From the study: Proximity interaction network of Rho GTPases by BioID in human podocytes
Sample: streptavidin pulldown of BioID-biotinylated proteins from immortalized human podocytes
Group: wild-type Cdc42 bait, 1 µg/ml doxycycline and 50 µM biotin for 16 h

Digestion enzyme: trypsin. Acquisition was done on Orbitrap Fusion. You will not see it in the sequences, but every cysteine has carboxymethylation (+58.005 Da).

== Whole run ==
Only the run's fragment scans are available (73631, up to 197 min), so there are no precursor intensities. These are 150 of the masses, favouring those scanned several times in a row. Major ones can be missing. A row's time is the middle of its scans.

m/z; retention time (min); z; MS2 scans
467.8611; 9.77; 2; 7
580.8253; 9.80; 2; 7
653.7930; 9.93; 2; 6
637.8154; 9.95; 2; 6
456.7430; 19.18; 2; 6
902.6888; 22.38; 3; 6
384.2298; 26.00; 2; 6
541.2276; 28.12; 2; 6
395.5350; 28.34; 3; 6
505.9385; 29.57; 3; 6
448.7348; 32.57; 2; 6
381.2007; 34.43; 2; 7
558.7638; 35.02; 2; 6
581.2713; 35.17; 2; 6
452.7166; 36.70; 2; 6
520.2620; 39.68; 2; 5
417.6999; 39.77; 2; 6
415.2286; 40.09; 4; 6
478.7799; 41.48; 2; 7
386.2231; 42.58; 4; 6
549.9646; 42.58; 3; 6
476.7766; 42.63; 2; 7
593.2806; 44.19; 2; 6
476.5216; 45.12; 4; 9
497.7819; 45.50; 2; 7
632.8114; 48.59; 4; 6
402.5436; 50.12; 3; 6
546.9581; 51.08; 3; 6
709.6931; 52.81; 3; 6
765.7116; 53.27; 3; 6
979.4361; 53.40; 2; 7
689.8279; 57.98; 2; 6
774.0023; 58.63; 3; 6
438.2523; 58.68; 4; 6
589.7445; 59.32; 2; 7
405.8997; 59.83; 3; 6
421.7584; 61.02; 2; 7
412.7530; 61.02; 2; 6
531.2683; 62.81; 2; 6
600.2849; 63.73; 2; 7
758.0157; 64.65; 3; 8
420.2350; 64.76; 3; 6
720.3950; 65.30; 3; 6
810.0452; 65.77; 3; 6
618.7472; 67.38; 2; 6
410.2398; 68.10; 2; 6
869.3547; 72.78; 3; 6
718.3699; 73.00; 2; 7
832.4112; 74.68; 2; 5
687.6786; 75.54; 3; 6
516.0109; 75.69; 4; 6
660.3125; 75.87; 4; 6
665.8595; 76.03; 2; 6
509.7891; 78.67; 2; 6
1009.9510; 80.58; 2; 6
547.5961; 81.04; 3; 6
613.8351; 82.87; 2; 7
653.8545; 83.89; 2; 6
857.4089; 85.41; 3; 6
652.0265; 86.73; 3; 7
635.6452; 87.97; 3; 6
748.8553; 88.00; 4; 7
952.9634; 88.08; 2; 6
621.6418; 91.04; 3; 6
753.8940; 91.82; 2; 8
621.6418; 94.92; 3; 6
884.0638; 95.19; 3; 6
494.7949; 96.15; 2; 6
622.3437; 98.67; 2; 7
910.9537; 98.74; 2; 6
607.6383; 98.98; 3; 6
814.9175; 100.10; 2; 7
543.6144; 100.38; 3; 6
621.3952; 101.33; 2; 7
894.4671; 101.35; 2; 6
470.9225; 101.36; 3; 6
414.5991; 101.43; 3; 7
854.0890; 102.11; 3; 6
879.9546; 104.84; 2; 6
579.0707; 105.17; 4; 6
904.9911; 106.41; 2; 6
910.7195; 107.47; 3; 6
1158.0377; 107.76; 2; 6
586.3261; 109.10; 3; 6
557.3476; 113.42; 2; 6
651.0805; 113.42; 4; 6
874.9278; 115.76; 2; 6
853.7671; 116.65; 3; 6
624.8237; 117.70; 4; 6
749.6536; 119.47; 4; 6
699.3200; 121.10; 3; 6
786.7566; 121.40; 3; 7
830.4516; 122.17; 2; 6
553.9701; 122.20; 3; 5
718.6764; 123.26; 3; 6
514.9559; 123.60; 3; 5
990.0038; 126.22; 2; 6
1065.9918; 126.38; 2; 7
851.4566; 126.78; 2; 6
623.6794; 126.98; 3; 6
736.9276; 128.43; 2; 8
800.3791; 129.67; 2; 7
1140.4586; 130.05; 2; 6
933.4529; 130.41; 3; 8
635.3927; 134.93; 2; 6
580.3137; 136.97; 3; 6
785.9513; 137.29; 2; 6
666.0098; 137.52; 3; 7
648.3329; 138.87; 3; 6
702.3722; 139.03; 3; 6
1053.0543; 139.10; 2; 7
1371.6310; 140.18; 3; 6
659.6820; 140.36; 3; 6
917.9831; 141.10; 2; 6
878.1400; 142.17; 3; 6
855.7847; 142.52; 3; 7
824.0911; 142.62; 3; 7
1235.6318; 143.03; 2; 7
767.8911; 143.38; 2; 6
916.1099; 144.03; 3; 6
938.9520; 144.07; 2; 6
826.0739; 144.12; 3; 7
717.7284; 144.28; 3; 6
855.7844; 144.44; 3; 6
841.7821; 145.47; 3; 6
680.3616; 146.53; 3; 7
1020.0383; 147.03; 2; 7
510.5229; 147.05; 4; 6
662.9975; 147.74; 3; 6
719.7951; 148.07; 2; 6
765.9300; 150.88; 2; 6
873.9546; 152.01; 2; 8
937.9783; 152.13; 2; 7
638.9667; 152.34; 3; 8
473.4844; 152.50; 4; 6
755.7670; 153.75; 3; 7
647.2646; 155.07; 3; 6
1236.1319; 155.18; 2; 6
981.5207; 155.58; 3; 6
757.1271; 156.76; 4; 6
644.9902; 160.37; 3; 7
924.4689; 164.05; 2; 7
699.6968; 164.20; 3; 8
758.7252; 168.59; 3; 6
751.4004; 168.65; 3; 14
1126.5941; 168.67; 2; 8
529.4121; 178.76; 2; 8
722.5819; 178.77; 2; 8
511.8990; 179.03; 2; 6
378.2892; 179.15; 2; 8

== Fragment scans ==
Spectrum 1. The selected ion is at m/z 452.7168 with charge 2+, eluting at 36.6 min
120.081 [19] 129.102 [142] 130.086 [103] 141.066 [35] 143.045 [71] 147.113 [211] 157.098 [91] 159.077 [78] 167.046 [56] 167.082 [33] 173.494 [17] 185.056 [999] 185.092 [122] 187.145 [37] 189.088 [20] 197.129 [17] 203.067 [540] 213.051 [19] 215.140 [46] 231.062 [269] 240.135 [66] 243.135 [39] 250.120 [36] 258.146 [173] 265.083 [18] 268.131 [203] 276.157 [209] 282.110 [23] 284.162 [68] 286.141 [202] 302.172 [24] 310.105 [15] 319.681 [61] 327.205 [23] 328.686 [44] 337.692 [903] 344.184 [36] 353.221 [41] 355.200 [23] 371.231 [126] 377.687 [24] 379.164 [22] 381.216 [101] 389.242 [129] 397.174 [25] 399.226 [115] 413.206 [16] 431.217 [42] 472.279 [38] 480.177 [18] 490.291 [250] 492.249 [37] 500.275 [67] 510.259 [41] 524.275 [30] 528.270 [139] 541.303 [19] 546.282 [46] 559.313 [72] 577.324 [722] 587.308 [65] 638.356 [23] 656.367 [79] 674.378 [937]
Ranked matches: {"DDPSTIEK": "99%"}
From: Cell division control protein 42 homolog (CDC42, P60953)
Assignments: 129.102 -> y1-H2O, 130.086 -> y1-NH3, 147.113 -> y1, 157.098 -> PS-CO internal, 167.082 -> PS-H2O internal, 185.092 -> PS internal, 187.145 -> TI-CO internal, 189.088 -> ST internal, 197.129 -> TI-H2O internal, 203.067 -> a2, 213.051 -> b2-H2O, 215.140 -> TI internal, 231.062 -> b2, 243.135 -> IE internal, 258.146 -> y2-H2O, 268.131 -> PST-H2O internal, 276.157 -> y2, 284.162 -> STI-H2O internal, 286.141 -> PST internal, 302.172 -> STI internal, 310.105 -> b3-H2O, 328.686 -> y6-H2O 2+, 337.692 -> y6 2+, 344.184 -> TIE internal, 371.231 -> y3-H2O, 389.242 -> y3, 399.226 -> PSTI internal, 431.217 -> STIE internal, 472.279 -> y4-H2O, 490.291 -> y4, 528.270 -> PSTIE internal, 559.313 -> y5-H2O, 577.324 -> y5, 656.367 -> y6-H2O, 674.378 -> y6

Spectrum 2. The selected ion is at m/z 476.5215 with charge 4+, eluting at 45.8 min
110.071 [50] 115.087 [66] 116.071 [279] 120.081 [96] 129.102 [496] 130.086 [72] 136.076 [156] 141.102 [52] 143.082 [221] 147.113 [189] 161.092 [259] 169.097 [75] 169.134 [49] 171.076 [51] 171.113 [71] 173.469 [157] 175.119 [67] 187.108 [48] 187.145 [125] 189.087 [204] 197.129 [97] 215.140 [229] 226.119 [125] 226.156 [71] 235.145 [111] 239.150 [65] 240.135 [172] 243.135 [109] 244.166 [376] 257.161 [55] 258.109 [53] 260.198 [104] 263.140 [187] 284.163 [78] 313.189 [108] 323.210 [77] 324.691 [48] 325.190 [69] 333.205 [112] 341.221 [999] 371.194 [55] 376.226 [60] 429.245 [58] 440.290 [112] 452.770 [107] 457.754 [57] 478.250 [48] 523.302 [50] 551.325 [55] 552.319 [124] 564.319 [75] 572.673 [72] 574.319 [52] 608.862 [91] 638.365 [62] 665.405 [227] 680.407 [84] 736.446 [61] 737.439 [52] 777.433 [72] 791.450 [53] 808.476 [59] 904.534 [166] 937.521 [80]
Ranked matches: {"STLEQKPSKPAAPQVPPK": "99%"}
From: CD2-associated protein (CD2AP, Q9Y5K6)
Assignments: 115.087 -> AA-CO internal, 129.102 -> y1-H2O, 130.086 -> y1-NH3, 141.102 -> PA-CO internal, 143.082 -> AA internal, 147.113 -> y1, 161.092 -> a2, 169.097 -> PA internal, 169.134 -> VP-CO internal, 171.076 -> b2-H2O, 171.113 -> y3 2+, 187.145 -> TL-CO internal, 189.087 -> b2, 197.129 -> VP internal, 215.140 -> TL internal, 226.119 -> PQ internal, 226.156 -> y2-H2O, 240.135 -> PAA internal, 243.135 -> LE internal, 244.166 -> y2, 257.161 -> QK internal, 258.109 -> EQ internal, 284.163 -> b3-H2O, 313.189 -> KPS internal, 323.210 -> y3-H2O, 324.691 -> y6-NH3 2+, 325.190 -> PQV internal, 333.205 -> y6 2+, 341.221 -> y3, 371.194 -> LEQ internal, 440.290 -> y4, 452.770 -> y9 2+, 551.325 -> y5-NH3, 552.319 -> PSKPAA internal, 564.319 -> PAAPQV internal, 608.862 -> y12 2+, 665.405 -> y6, 736.446 -> y7, 904.534 -> y9

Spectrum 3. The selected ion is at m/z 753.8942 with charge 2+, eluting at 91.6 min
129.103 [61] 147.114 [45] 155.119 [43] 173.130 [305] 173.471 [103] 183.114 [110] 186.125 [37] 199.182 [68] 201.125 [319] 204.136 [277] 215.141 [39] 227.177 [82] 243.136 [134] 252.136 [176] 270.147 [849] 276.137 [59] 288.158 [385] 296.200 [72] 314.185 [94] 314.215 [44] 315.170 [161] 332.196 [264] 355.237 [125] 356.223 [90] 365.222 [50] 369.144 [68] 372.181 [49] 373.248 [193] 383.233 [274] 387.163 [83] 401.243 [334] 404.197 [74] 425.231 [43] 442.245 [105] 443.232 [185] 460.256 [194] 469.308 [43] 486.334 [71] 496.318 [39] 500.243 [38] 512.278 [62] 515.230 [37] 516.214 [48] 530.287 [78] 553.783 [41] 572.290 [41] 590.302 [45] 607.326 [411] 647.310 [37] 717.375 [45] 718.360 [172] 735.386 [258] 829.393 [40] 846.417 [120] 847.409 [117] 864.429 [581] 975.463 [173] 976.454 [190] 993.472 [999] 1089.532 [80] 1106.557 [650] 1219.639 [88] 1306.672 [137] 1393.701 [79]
Ranked matches: {"ISSLLEEQFQQGK": "99%"}
From: Small ribosomal subunit protein eS8 (RPS8, P62241)
Assignments: 129.103 -> y1-H2O, 147.114 -> y1, 173.130 -> a2, 183.114 -> b2-H2O, 186.125 -> y2-H2O, 199.182 -> LL-CO internal, 201.125 -> b2, 204.136 -> y2, 215.141 -> LE-CO internal, 227.177 -> LL internal, 243.136 -> LE internal, 270.147 -> b3-H2O, 276.137 -> QF internal, 288.158 -> b3, 314.185 -> y3-H2O, 315.170 -> y3-NH3, 332.196 -> y3, 356.223 -> LLE internal, 372.181 -> LEE internal, 373.248 -> a4, 383.233 -> b4-H2O, 401.243 -> b4, 404.197 -> QFQ internal, 442.245 -> y4-H2O, 443.232 -> y4-NH3, 460.256 -> y4, 496.318 -> b5-H2O, 500.243 -> LEEQ internal, 553.783 -> y9 2+, 590.302 -> y5-NH3, 607.326 -> y5, 718.360 -> y6-NH3, 735.386 -> y6, 846.417 -> y7-H2O, 847.409 -> y7-NH3, 864.429 -> y7, 975.463 -> y8-H2O, 976.454 -> y8-NH3, 993.472 -> y8, 1089.532 -> y9-NH3, 1106.557 -> y9, 1219.639 -> y10, 1306.672 -> y11, 1393.701 -> y12

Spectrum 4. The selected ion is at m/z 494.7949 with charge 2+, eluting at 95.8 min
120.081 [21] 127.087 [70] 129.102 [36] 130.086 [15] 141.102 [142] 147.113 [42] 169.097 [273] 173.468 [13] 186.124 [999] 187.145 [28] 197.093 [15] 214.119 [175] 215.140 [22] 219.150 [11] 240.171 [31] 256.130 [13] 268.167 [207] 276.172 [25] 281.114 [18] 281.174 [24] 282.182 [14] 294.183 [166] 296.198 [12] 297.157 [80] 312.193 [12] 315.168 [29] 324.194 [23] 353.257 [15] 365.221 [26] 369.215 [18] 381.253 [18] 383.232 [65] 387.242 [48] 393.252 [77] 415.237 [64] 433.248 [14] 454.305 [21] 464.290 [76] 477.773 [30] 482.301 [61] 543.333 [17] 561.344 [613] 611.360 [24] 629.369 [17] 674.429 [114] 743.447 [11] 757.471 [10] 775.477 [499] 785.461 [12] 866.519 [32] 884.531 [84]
Ranked matches: {"NVTLPAVFK": "99%"}
From: Large ribosomal subunit protein uL4 (RPL4, P36578)
Assignments: 120.081 -> F immonium, 129.102 -> y1-H2O, 130.086 -> y1-NH3, 141.102 -> PA-CO internal, 147.113 -> y1, 169.097 -> PA internal, 186.124 -> a2, 187.145 -> TL-CO internal, 197.093 -> b2-NH3, 214.119 -> b2, 215.140 -> TL internal, 268.167 -> PAV internal, 276.172 -> y2-H2O, 281.174 -> y5 2+, 282.182 -> LPA internal, 294.183 -> y2, 297.157 -> b3-H2O, 312.193 -> TLP internal, 315.168 -> b3, 381.253 -> LPAV internal, 383.232 -> TLPA internal, 393.252 -> y3, 415.237 -> PAVF internal, 464.290 -> y4, 561.344 -> y5, 674.429 -> y6, 757.471 -> y7-H2O, 775.477 -> y7

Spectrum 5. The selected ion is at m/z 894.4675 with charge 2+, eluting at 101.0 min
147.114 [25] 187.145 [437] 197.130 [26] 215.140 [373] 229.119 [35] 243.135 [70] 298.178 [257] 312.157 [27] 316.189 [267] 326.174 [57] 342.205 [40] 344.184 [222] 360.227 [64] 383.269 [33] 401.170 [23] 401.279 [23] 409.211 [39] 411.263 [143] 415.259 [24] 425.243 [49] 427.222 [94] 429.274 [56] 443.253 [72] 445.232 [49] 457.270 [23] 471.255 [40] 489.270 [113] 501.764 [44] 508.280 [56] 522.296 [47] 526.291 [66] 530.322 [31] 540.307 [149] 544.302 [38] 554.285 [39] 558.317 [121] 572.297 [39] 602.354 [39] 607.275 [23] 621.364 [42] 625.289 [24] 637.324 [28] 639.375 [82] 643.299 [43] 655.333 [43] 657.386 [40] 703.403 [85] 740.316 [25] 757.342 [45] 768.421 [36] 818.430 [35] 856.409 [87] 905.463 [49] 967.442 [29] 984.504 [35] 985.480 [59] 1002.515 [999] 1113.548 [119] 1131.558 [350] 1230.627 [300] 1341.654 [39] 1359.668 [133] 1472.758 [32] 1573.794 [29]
Ranked matches: {"TITLEVEPSDTIENVK": "99%"}
From: Ubiquitin-ribosomal protein eS31 fusion protein (RPS27A, P62979) (or a close relative)
Assignments: 147.114 -> y1, 187.145 -> a2, 197.130 -> b2-H2O, 215.140 -> b2, 229.119 -> EV internal, 243.135 -> LE internal, 298.178 -> b3-H2O, 316.189 -> b3, 326.174 -> VEP internal, 342.205 -> LEV internal, 344.184 -> TLE internal, 360.227 -> y3, 401.170 -> PSDT internal, 401.279 -> a4, 411.263 -> b4-H2O, 429.274 -> b4, 443.253 -> TLEV internal, 457.270 -> ITLE internal, 471.255 -> y4-H2O, 489.270 -> y4, 501.764 -> y9 2+, 530.322 -> a5, 540.307 -> b5-H2O, 558.317 -> b5, 602.354 -> y5, 639.375 -> b6-H2O, 643.299 -> PSDTIE internal, 657.386 -> b6, 703.403 -> y6, 768.421 -> b7-H2O, 818.430 -> y7, 905.463 -> y8, 984.504 -> y9-H2O, 1002.515 -> y9, 1113.548 -> y10-H2O, 1131.558 -> y10, 1230.627 -> y11, 1341.654 -> y12-H2O, 1359.668 -> y12, 1472.758 -> y13, 1573.794 -> y14

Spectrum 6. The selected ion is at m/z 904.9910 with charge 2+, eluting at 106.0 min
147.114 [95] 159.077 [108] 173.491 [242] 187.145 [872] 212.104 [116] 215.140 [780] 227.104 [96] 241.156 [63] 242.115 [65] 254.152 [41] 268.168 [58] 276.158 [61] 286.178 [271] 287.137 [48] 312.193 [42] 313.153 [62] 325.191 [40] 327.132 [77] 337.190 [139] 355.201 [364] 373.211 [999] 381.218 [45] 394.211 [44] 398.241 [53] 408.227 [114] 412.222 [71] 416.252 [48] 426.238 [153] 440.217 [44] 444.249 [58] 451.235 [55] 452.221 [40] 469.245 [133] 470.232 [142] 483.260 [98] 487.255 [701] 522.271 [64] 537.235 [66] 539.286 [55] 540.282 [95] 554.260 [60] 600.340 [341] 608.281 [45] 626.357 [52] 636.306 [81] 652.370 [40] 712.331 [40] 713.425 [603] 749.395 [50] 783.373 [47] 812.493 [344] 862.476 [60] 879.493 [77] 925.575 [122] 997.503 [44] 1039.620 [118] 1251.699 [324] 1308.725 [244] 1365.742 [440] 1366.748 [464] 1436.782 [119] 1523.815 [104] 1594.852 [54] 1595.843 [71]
Ranked matches: {"TLASAGGPDNLVLLNPEK": "99%"}
From: Alpha-adducin (ADD1, P35611)
Assignments: 147.114 -> y1, 159.077 -> AS internal, 187.145 -> a2, 212.104 -> NP internal, 215.140 -> b2, 227.104 -> PE internal, 268.168 -> b3-H2O, 276.158 -> y2, 286.178 -> b3, 287.137 -> ASAG internal, 325.191 -> LNP internal, 327.132 -> PDN internal, 355.201 -> b4-H2O, 373.211 -> b4, 416.252 -> a5, 426.238 -> b5-H2O, 440.217 -> PDNL internal, 444.249 -> b5, 469.245 -> y4-H2O, 470.232 -> y4-NH3, 483.260 -> b6-H2O, 487.255 -> y4, 539.286 -> PDNLV internal, 540.282 -> b7-H2O, 600.340 -> y5, 626.357 -> y11 2+, 652.370 -> PDNLVL internal, 713.425 -> y6, 812.493 -> y7, 925.575 -> y8, 997.503 -> b11, 1039.620 -> y9, 1251.699 -> y11, 1308.725 -> y12, 1365.742 -> y13, 1366.748 -> y13 M+1, 1436.782 -> b15, 1523.815 -> y15, 1594.852 -> y16, 1595.843 -> y16 M+1

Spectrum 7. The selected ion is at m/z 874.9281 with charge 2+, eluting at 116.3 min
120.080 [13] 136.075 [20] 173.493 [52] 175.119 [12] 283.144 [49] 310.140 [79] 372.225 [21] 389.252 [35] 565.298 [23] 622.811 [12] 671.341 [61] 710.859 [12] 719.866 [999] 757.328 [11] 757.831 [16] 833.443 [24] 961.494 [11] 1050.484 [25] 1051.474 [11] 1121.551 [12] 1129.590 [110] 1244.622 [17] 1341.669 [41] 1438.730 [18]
Ranked matches: {"FYPPDPAQLSEDITR": "99%"}
From: Band 4.1-like protein 3 (EPB41L3, Q9Y2J2)
Assignments: 120.080 -> F immonium, 136.075 -> Y immonium, 175.119 -> y1, 283.144 -> a2, 310.140 -> PPD internal, 372.225 -> y3-NH3, 389.252 -> y3, 565.298 -> y10 2+, 622.811 -> y11 2+, 671.341 -> y12 2+, 710.859 -> y13-H2O 2+, 719.866 -> y13 2+, 833.443 -> y7, 961.494 -> y8, 1129.590 -> y10, 1244.622 -> y11, 1341.669 -> y12, 1438.730 -> y13

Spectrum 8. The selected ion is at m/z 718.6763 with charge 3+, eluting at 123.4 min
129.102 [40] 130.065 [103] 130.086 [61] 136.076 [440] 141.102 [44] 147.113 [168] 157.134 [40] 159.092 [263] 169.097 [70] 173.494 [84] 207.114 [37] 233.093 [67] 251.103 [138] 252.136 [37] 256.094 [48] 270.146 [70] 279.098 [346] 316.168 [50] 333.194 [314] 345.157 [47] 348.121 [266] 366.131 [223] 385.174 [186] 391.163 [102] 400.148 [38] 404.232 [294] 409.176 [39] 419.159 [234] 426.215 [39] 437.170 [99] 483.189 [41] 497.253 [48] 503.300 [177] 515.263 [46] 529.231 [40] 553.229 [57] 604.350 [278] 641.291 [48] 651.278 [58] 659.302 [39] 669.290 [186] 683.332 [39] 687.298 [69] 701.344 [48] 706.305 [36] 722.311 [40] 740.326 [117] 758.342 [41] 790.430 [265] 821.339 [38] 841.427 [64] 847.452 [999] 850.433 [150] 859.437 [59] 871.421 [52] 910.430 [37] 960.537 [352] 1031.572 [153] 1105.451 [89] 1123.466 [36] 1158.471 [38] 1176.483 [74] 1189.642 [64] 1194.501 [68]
Ranked matches: {"YDSAPATDGSGTALGWTVAWK": "99%"}
From: Streptavidin (P22629, Streptomyces avidinii), a common contaminant
Assignments: 129.102 -> y1-H2O, 130.086 -> y1-NH3, 136.076 -> Y immonium, 141.102 -> AP-CO internal, 147.113 -> y1, 159.092 -> W immonium, 169.097 -> AP internal, 251.103 -> a2, 252.136 -> PAT-H2O internal, 270.146 -> PAT internal, 279.098 -> b2, 316.168 -> y2-NH3, 333.194 -> y2, 345.157 -> GWT internal, 348.121 -> b3-H2O, 366.131 -> b3, 385.174 -> PATD internal, 404.232 -> y3, 409.176 -> a4, 419.159 -> b4-H2O, 437.170 -> b4, 503.300 -> y4, 529.231 -> PATDGS internal, 604.350 -> y5, 706.305 -> b7, 790.430 -> y6, 821.339 -> b8, 847.452 -> y7, 850.433 -> y17-H2O 2+, 859.437 -> y17 2+, 960.537 -> y8, 1031.572 -> y9, 1105.451 -> b12-H2O, 1123.466 -> b12, 1176.483 -> b13-H2O, 1189.642 -> y11, 1194.501 -> b13

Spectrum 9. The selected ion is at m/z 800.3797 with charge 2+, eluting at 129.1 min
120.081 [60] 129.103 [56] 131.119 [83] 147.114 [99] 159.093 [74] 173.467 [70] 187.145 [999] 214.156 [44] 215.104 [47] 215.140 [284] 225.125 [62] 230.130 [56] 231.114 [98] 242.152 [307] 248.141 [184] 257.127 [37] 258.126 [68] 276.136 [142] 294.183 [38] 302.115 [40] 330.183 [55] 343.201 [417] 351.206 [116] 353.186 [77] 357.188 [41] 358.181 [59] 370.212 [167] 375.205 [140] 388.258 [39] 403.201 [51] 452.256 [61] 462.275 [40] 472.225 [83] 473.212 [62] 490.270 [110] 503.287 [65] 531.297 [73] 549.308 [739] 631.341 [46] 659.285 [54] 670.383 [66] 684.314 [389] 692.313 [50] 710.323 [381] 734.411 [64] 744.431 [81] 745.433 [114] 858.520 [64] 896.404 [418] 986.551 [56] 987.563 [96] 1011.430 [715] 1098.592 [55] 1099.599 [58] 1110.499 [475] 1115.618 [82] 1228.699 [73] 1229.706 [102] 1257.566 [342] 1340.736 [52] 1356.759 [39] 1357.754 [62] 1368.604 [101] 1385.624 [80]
Ranked matches: {"TIQFVDWCPTGFK": "99%"}
From: Tubulin alpha-1C chain (TUBA1C, Q9BQE3) (or a close relative)
Assignments: 120.081 -> F immonium, 129.103 -> y1-H2O, 147.114 -> y1, 159.093 -> W immonium, 187.145 -> a2, 215.104 -> VD internal, 215.140 -> b2, 248.141 -> QF-CO internal, 276.136 -> QF internal, 294.183 -> y2, 302.115 -> DW internal, 343.201 -> b3, 351.206 -> y3, 375.205 -> QFV internal, 403.201 -> PTGF internal, 452.256 -> y4, 462.275 -> a4, 490.270 -> b4, 531.297 -> y5-H2O, 549.308 -> y5, 684.314 -> y11-H2O 2+, 692.313 -> y6-H2O, 710.323 -> y6, 896.404 -> y7, 1011.430 -> y8, 1110.499 -> y9, 1257.566 -> y10, 1368.604 -> y11-NH3, 1385.624 -> y11
Likely co-fragmented peptide: IQQLQEILQDLQK (2+), giving 242.152 -> b2, 370.212 -> b3, 388.258 -> y3, 503.287 -> y4, 744.431 -> y6

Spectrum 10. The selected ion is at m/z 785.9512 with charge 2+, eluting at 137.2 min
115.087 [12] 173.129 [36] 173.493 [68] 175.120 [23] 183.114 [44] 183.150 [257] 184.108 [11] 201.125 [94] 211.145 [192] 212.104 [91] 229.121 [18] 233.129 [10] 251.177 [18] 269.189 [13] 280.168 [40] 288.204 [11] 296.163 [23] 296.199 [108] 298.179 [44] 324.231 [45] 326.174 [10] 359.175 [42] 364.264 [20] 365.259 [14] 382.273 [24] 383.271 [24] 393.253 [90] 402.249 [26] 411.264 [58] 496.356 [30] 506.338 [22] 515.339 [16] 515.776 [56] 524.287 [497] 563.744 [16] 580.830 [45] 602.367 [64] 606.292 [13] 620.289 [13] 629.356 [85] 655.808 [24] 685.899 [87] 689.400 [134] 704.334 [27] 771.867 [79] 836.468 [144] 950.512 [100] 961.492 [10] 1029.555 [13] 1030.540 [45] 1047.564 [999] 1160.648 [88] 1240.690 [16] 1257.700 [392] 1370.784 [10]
Ranked matches: {"ISLPLPNFSSLNLR": "99%"}
From: Vimentin (VIM, P08670)
Assignments: 173.129 -> a2, 175.120 -> y1, 183.114 -> b2-H2O, 183.150 -> LP-CO internal, 184.108 -> PN-CO internal, 201.125 -> b2, 211.145 -> LP internal, 212.104 -> PN internal, 280.168 -> SLP-H2O internal, 288.204 -> y2, 296.199 -> b3-H2O, 298.179 -> SLP internal, 324.231 -> LPL internal, 359.175 -> PNF internal, 383.271 -> a4, 393.253 -> b4-H2O, 402.249 -> y3, 411.264 -> b4, 506.338 -> b5-H2O, 515.339 -> y4, 515.776 -> y9-NH3 2+, 524.287 -> y9 2+, 580.830 -> y10 2+, 602.367 -> y5, 629.356 -> y11 2+, 685.899 -> y12 2+, 689.400 -> y6, 836.468 -> y7, 950.512 -> y8, 1029.555 -> y9-H2O, 1030.540 -> y9-NH3, 1047.564 -> y9, 1160.648 -> y10, 1257.700 -> y11, 1370.784 -> y12

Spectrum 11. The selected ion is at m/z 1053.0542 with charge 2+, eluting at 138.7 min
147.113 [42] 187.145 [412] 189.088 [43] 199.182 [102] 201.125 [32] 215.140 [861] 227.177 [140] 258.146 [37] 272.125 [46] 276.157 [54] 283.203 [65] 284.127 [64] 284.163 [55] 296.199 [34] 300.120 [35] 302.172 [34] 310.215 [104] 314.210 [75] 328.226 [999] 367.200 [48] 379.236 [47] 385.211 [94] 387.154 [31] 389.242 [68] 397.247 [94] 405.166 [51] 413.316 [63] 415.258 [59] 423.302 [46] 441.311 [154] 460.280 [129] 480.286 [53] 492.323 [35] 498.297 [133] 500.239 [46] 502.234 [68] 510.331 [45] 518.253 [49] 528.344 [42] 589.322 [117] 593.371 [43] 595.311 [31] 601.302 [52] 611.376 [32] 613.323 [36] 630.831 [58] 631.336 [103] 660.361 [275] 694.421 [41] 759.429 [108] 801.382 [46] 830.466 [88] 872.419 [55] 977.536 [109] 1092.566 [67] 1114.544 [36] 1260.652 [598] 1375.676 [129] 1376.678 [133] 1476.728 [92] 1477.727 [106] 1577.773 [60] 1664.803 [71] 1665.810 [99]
Ranked matches: {"TILLSTTDPADFAVAEALEK": "99%"}
From: Afadin (AFDN, P55196)
Assignments: 147.113 -> y1, 187.145 -> a2, 189.088 -> ST internal, 199.182 -> IL-CO internal, 201.125 -> LS internal, 215.140 -> b2, 227.177 -> IL internal, 258.146 -> y2-H2O, 272.125 -> AEA internal, 276.157 -> y2, 284.127 -> DPA internal, 284.163 -> LST-H2O internal, 296.199 -> LLS-H2O internal, 302.172 -> LST internal, 310.215 -> b3-H2O, 314.210 -> LLS internal, 328.226 -> b3, 385.211 -> AEAL internal, 389.242 -> y3, 405.166 -> STTD internal, 413.316 -> a4, 415.258 -> LLST internal, 423.302 -> b4-H2O, 441.311 -> b4, 460.280 -> y4, 502.234 -> PADFA internal, 510.331 -> b5-H2O, 528.344 -> b5, 589.322 -> y5, 601.302 -> PADFAV internal, 611.376 -> b6-H2O, 630.831 -> y12 2+, 660.361 -> y6, 759.429 -> y7, 830.466 -> y8, 977.536 -> y9, 1092.566 -> y10, 1260.652 -> y12, 1375.676 -> y13, 1376.678 -> y13 M+1, 1476.728 -> y14, 1477.727 -> y14 M+1, 1577.773 -> y15, 1664.803 -> y16, 1665.810 -> y16 M+1

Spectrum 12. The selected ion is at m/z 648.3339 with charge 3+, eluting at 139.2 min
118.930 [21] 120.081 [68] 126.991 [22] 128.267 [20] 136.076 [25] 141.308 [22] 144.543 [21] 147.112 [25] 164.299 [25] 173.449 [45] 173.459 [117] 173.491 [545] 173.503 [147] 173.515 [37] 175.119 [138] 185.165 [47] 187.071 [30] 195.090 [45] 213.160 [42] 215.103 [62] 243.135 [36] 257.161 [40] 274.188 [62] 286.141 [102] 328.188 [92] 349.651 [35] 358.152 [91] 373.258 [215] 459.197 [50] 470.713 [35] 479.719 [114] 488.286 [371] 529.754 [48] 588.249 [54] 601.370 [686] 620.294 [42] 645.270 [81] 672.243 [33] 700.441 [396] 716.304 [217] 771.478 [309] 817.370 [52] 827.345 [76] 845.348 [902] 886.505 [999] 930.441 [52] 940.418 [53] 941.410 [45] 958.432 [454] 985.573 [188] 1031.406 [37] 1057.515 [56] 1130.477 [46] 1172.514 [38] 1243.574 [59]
Ranked matches: {"GHYTEGAELVDAVLDVVR": "99%"}
From: Tubulin beta-4A chain (TUBB4A, P04350) (or a close relative)
Assignments: 136.076 -> Y immonium, 175.119 -> y1, 185.165 -> LV-CO internal, 187.071 -> EG internal, 195.090 -> b2, 213.160 -> LV internal, 215.103 -> VD internal, 243.135 -> EL internal, 257.161 -> y2-NH3, 274.188 -> y2, 286.141 -> VDA internal, 328.188 -> LVD internal, 349.651 -> b7-H2O 2+, 358.152 -> b3, 373.258 -> y3, 459.197 -> b4, 470.713 -> b9-H2O 2+, 479.719 -> b9 2+, 488.286 -> y4, 588.249 -> b5, 601.370 -> y5, 645.270 -> b6, 700.441 -> y6, 716.304 -> b7, 771.478 -> y7, 827.345 -> b8-H2O, 845.348 -> b8, 886.505 -> y8, 930.441 -> a9, 940.418 -> b9-H2O, 958.432 -> b9, 985.573 -> y9, 1243.574 -> b12

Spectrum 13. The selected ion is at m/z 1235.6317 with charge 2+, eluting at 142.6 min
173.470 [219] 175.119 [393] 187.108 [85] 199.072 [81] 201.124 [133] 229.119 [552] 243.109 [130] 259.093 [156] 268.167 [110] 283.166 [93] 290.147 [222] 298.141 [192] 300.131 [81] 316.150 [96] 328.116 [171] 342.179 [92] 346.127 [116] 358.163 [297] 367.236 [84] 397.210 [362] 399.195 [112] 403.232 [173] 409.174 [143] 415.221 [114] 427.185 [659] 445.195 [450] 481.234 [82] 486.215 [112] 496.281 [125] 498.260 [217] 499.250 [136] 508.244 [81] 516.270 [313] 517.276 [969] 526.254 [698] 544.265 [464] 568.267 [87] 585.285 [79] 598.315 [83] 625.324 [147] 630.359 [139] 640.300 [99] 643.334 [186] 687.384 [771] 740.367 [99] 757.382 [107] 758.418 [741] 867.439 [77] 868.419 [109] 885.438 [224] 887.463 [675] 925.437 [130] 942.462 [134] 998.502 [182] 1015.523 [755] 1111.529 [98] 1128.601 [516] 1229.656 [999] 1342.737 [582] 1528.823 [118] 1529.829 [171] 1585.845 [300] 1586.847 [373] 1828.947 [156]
Ranked matches: {"VEESVVNQGWITLQEAGINLDR": "99%"}
From: Bifunctional ligase/repressor BirA (birA, P06709, Escherichia coli), a common contaminant
Assignments: 175.119 -> y1, 187.108 -> SV internal, 201.124 -> a2, 229.119 -> b2, 243.109 -> NQ internal, 259.093 -> EE internal, 290.147 -> y2, 298.141 -> ESV-H2O internal, 300.131 -> NQG internal, 316.150 -> ESV internal, 328.116 -> EES-H2O internal, 342.179 -> VNQ internal, 346.127 -> EES internal, 358.163 -> b3, 403.232 -> y3, 415.221 -> ESVV internal, 427.185 -> b4-H2O, 445.195 -> b4, 486.215 -> NQGW internal, 516.270 -> a5, 517.276 -> y4, 526.254 -> b5-H2O, 544.265 -> b5, 625.324 -> b6-H2O, 630.359 -> y5, 643.334 -> b6, 687.384 -> y6, 757.382 -> b7, 758.418 -> y7, 868.419 -> b8-NH3, 885.438 -> b8, 887.463 -> y8, 925.437 -> b9-NH3, 942.462 -> b9, 998.502 -> y9-NH3, 1015.523 -> y9, 1128.601 -> y10, 1229.656 -> y11, 1342.737 -> y12, 1528.823 -> y13, 1529.829 -> y13 M+1, 1585.845 -> y14, 1586.847 -> y14 M+1

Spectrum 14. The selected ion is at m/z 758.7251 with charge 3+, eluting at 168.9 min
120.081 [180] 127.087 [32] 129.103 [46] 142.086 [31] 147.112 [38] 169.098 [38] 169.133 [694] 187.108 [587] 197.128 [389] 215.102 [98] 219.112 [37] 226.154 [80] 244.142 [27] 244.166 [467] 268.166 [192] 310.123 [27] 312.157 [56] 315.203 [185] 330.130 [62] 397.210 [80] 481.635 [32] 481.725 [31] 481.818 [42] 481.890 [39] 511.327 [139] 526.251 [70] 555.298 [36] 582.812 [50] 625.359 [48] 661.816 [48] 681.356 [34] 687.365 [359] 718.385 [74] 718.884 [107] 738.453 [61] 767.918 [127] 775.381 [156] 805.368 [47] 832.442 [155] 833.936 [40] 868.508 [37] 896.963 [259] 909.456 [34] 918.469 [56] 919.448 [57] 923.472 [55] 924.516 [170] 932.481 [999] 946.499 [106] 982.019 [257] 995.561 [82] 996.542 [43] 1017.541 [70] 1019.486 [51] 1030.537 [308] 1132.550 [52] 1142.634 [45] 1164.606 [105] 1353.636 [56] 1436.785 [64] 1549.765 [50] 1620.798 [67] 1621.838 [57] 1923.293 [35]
Ranked matches: {"DVPVAEEVSALFAGELNPVAPK with a sodium ion in place of a proton (+21.982 Da); the site is not settled": "90%"}
From: AP-3 complex subunit delta-1 (AP3D1, O14617)
Assignments: 120.081 -> F immonium, 129.103 -> y1-H2O, 147.112 -> y1, 169.098 -> AP internal, 169.133 -> VP-CO internal, 187.108 -> a2, 197.128 -> VP internal, 215.102 -> b2, 219.112 -> FA internal, 226.154 -> y2-H2O, 244.166 -> y2, 268.166 -> PVA internal, 312.157 -> b3, 315.203 -> y3, 330.130 -> AEE internal, 397.210 -> PVAE internal, 511.327 -> y5, 526.251 -> PVAEE internal, 582.812 -> y11 2+, 687.365 -> y20 3+, 718.385 -> y14 2+, 718.884 -> y14 2+ M+1, 738.453 -> y7, 767.918 -> y15 2+, 832.442 -> y16 2+, 896.963 -> y17 2+, 923.472 -> y18-H2O 2+, 932.481 -> y18 2+, 946.499 -> y9, 982.019 -> y19 2+, 1017.541 -> y10, 1030.537 -> y20 2+, 1164.606 -> y11

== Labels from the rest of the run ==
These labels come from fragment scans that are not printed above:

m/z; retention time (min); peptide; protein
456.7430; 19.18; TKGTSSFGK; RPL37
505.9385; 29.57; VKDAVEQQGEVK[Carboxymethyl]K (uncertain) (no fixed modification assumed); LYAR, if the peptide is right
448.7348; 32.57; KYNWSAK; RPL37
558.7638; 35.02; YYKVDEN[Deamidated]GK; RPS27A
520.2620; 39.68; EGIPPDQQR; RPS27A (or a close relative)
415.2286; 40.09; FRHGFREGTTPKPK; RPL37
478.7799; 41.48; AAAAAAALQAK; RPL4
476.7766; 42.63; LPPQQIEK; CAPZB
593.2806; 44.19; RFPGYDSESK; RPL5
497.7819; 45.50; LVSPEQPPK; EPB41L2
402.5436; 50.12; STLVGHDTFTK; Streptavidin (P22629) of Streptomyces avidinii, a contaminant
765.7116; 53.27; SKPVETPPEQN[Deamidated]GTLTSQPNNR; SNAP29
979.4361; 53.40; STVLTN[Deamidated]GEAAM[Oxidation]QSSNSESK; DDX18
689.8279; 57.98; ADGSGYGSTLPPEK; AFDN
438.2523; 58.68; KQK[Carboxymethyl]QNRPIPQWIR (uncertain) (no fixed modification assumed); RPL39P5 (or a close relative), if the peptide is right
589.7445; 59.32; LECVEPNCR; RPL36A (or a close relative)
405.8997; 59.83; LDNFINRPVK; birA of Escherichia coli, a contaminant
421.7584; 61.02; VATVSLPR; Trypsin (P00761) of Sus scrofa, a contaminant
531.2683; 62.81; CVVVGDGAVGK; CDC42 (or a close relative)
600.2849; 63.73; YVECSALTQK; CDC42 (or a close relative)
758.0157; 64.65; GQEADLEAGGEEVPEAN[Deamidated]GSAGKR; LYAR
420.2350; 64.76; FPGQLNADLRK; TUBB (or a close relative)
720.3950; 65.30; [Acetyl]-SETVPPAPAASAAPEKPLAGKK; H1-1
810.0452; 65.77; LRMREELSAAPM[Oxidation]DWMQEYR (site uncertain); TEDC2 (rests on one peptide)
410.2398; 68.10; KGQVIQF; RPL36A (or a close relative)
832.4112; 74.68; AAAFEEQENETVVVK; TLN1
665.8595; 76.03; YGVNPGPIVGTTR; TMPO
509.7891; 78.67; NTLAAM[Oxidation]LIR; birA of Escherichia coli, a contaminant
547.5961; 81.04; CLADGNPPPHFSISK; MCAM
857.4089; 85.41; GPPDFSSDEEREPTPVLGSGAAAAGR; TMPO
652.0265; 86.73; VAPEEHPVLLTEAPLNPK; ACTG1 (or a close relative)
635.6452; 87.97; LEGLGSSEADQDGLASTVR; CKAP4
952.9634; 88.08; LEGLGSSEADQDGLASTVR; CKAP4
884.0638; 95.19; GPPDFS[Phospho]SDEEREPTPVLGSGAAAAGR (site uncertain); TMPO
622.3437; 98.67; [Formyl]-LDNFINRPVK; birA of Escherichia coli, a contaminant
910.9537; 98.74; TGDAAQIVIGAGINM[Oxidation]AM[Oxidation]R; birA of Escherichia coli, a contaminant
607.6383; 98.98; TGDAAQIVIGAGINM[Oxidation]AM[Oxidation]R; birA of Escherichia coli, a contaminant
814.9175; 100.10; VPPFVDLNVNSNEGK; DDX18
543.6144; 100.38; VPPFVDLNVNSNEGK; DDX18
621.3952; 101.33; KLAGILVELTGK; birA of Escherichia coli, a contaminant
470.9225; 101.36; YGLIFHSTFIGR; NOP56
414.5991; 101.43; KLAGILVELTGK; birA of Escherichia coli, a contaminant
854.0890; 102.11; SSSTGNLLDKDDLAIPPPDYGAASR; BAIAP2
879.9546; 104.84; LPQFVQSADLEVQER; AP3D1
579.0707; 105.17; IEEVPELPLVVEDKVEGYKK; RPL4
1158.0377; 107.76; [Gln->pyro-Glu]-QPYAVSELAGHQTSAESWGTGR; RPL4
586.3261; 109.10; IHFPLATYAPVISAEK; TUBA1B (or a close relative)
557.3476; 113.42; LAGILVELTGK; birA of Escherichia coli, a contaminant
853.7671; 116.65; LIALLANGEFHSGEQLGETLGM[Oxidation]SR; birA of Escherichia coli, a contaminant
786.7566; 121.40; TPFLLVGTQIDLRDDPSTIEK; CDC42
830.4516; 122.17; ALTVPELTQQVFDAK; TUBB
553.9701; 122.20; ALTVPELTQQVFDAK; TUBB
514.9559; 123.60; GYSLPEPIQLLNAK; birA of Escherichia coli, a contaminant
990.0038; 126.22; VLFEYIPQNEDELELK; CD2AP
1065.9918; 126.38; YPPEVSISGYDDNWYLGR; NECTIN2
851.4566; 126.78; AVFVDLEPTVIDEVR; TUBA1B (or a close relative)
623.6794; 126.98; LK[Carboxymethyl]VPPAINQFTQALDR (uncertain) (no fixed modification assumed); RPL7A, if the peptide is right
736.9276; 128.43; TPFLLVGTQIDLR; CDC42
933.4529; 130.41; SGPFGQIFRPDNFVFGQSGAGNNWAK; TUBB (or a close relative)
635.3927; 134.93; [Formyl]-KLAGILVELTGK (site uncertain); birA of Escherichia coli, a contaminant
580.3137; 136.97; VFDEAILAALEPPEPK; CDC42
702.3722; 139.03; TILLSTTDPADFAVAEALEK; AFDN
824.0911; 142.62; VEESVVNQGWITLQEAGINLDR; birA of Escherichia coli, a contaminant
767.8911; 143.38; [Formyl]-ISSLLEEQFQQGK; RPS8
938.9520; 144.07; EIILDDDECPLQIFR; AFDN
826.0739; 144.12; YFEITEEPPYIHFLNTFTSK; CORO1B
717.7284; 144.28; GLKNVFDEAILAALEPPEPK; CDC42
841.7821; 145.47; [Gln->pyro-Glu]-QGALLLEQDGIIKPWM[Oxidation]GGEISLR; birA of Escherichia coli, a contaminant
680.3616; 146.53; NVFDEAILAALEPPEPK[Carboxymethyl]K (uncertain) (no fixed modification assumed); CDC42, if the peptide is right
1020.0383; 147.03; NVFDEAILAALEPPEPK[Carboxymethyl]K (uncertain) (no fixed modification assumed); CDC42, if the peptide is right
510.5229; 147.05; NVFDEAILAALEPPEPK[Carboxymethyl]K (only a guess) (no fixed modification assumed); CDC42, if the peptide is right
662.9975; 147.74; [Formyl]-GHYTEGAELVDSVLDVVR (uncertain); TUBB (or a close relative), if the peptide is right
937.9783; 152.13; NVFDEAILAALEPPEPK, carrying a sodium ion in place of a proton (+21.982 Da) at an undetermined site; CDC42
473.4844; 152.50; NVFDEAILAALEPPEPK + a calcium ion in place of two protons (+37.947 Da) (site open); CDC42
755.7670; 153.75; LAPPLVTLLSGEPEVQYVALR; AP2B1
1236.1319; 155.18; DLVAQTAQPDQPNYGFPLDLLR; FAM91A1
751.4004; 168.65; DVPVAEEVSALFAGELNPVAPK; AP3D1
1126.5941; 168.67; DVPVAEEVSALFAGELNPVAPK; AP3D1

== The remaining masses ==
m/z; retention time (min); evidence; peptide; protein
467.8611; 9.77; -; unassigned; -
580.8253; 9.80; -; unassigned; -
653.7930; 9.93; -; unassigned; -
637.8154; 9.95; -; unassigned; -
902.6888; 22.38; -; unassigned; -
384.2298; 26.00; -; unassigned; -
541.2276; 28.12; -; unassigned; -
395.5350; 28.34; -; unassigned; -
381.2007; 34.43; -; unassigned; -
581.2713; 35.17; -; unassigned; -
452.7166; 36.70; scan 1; DDPSTIEK; CDC42
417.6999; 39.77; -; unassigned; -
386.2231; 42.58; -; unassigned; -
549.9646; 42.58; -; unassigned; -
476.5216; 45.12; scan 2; STLEQKPSKPAAPQVPPK; CD2AP
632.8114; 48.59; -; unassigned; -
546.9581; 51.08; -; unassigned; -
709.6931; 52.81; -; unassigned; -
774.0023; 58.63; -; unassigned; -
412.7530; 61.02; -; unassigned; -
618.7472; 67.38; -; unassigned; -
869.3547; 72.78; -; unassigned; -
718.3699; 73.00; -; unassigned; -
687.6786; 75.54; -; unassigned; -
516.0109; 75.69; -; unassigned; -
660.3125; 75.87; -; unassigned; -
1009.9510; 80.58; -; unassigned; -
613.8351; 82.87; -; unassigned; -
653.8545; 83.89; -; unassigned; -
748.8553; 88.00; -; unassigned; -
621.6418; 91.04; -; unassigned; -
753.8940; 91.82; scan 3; ISSLLEEQFQQGK; RPS8
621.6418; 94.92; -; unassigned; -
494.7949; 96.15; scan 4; NVTLPAVFK; RPL4
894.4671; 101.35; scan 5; TITLEVEPSDTIENVK; RPS27A (or a close relative)
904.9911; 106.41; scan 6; TLASAGGPDNLVLLNPEK; ADD1
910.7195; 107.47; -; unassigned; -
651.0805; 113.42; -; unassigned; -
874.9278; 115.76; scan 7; FYPPDPAQLSEDITR; EPB41L3
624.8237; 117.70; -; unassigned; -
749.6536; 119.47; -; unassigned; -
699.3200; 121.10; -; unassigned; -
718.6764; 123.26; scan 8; YDSAPATDGSGTALGWTVAWK; Streptavidin (P22629) of Streptomyces avidinii, a contaminant
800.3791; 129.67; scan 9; TIQFVDWCPTGFK; TUBA1C (or a close relative)
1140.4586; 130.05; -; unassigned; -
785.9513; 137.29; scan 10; ISLPLPNFSSLNLR; VIM
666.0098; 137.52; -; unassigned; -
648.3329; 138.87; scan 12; GHYTEGAELVDAVLDVVR; TUBB4A (or a close relative)
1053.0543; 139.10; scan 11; TILLSTTDPADFAVAEALEK; AFDN
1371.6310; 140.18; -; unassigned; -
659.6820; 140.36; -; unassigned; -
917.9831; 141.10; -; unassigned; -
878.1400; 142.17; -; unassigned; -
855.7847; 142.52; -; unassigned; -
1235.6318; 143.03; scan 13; VEESVVNQGWITLQEAGINLDR; birA of Escherichia coli, a contaminant
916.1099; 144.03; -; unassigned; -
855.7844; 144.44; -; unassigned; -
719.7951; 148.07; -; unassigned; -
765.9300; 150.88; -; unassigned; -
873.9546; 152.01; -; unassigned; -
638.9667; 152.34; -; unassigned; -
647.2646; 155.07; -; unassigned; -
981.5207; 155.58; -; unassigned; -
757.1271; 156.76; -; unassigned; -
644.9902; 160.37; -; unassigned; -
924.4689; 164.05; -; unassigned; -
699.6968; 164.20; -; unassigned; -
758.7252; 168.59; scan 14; DVPVAEEVSALFAGELNPVAPK plus a sodium ion in place of a proton (+21.982 Da), site not determined; AP3D1
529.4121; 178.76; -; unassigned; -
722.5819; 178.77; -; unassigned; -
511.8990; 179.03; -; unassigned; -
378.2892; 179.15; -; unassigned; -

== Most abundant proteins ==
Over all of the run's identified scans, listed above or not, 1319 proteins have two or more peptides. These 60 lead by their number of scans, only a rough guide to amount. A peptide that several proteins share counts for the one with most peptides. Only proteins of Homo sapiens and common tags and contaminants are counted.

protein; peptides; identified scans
Bifunctional ligase/repressor BirA (birA, P06709, Escherichia coli), a common contaminant; 50; 584
Streptavidin (P22629, Streptomyces avidinii), a common contaminant; 25; 379
Cell growth-regulating nucleolar protein (LYAR, Q9NX58); 71; 362
Filamin-A (FLNA, P21333); 131; 319
Large ribosomal subunit protein uL4 (RPL4, P36578); 65; 305
Cell division control protein 42 homolog (CDC42, P60953); 36; 297
Neuroblast differentiation-associated protein AHNAK (AHNAK, Q09666); 166; 292
Lamina-associated polypeptide 2, isoforms beta/gamma (TMPO, P42167); 52; 282
Band 4.1-like protein 2 (EPB41L2, O43491); 77; 245
CD2-associated protein (CD2AP, Q9Y5K6); 58; 239
Nucleolar protein 56 (NOP56, O00567); 66; 234
AP-3 complex subunit delta-1 (AP3D1, O14617); 66; 232
Afadin (AFDN, P55196); 89; 230
Ankycorbin (RAI14, Q9P0K7); 76; 192
ATP-dependent RNA helicase DDX18 (DDX18, Q9NVP1); 47; 181
Band 4.1-like protein 3 (EPB41L3, Q9Y2J2); 54; 174
Eukaryotic translation initiation factor 5B (EIF5B, O60841); 67; 167
Myosin phosphatase Rho-interacting protein (MPRIP, Q6WCQ1); 64; 164
Talin-1 (TLN1, Q9Y490); 77; 163
Tubulin alpha-1B chain (TUBA1B, P68363) (or a close relative); 31; 159
Tubulin beta chain (TUBB, P07437); 30; 154
Small ribosomal subunit protein eS8 (RPS8, P62241); 32; 144
Extended synaptotagmin-1 (ESYT1, Q9BSJ8); 50; 141
Tight junction protein 1 (TJP1, Q07157); 65; 133
Keratin, type II cytoskeletal 1 (KRT1, P04264), a common contaminant; 43; 132
Catenin delta-1 (CTNND1, O60716); 48; 129
Large ribosomal subunit protein eL8 (RPL7A, P62424); 29; 124
Guanine nucleotide-binding protein-like 3 (GNL3, Q9BVP2); 39; 121
Vimentin (VIM, P08670); 41; 120
AP-2 complex subunit alpha-1 (AP2A1, O95782); 48; 119
Septin-9 (SEPTIN9, Q9UHD8); 48; 117
Actin, cytoplasmic 2 (ACTG1, P63261); 29; 115
Large ribosomal subunit protein eL29 (RPL29, P47914); 23; 115
AP-2 complex subunit beta (AP2B1, P63010); 47; 112
Histone H1.4 (H1-4, P10412); 30; 112
pre-rRNA 2'-O-ribose RNA methyltransferase FTSJ3 (FTSJ3, Q8IY81); 38; 110
Torsin-1A-interacting protein 1 (TOR1AIP1, Q5JTV8); 33; 110
Cell surface glycoprotein MUC18 (MCAM, P43121); 33; 110
Protein FAM91A1 (FAM91A1, Q658Y4); 34; 107
Treacle protein (TCOF1, Q13428); 47; 105
Pyruvate carboxylase, mitochondrial (PC, P11498); 44; 105
Zinc finger CCCH-type antiviral protein 1 (ZC3HAV1, Q7Z2W4); 48; 104
Annexin A2 (ANXA2, P07355); 30; 102
Kinectin (KTN1, Q86UP2); 53; 100
Probable ATP-dependent RNA helicase DDX27 (DDX27, Q96GQ7); 39; 98
Ubiquitin-ribosomal protein eS31 fusion protein (RPS27A, P62979); 22; 98
Nucleolar protein 58 (NOP58, Q9Y2X3); 29; 97
Large ribosomal subunit protein eL42 (RPL36A, P83881); 18; 97
Tight junction protein 2 (TJP2, Q9UDY2); 45; 96
Ribosomal RNA processing protein 1 homolog B (RRP1B, Q14684); 40; 93
Serine/threonine-protein kinase MRCK beta (CDC42BPB, Q9Y5S2); 58; 92
F-actin-capping protein subunit beta (CAPZB, P47756); 27; 92
Cytoskeleton-associated protein 4 (CKAP4, Q07065); 35; 90
RNA cytidine acetyltransferase (NAT10, Q9H0A0); 44; 89
T-complex protein 1 subunit theta (CCT8, P50990); 36; 88
Large ribosomal subunit protein eL37 (RPL37, P61927); 21; 84
Protein LYRIC (MTDH, Q86UE4); 34; 83
Keratin, type I cytoskeletal 10 (KRT10, P13645), a common contaminant; 34; 82
Src substrate cortactin (CTTN, Q14247); 42; 81
BAR/IMD domain-containing adapter protein 2 (BAIAP2, Q9UQB8); 33; 81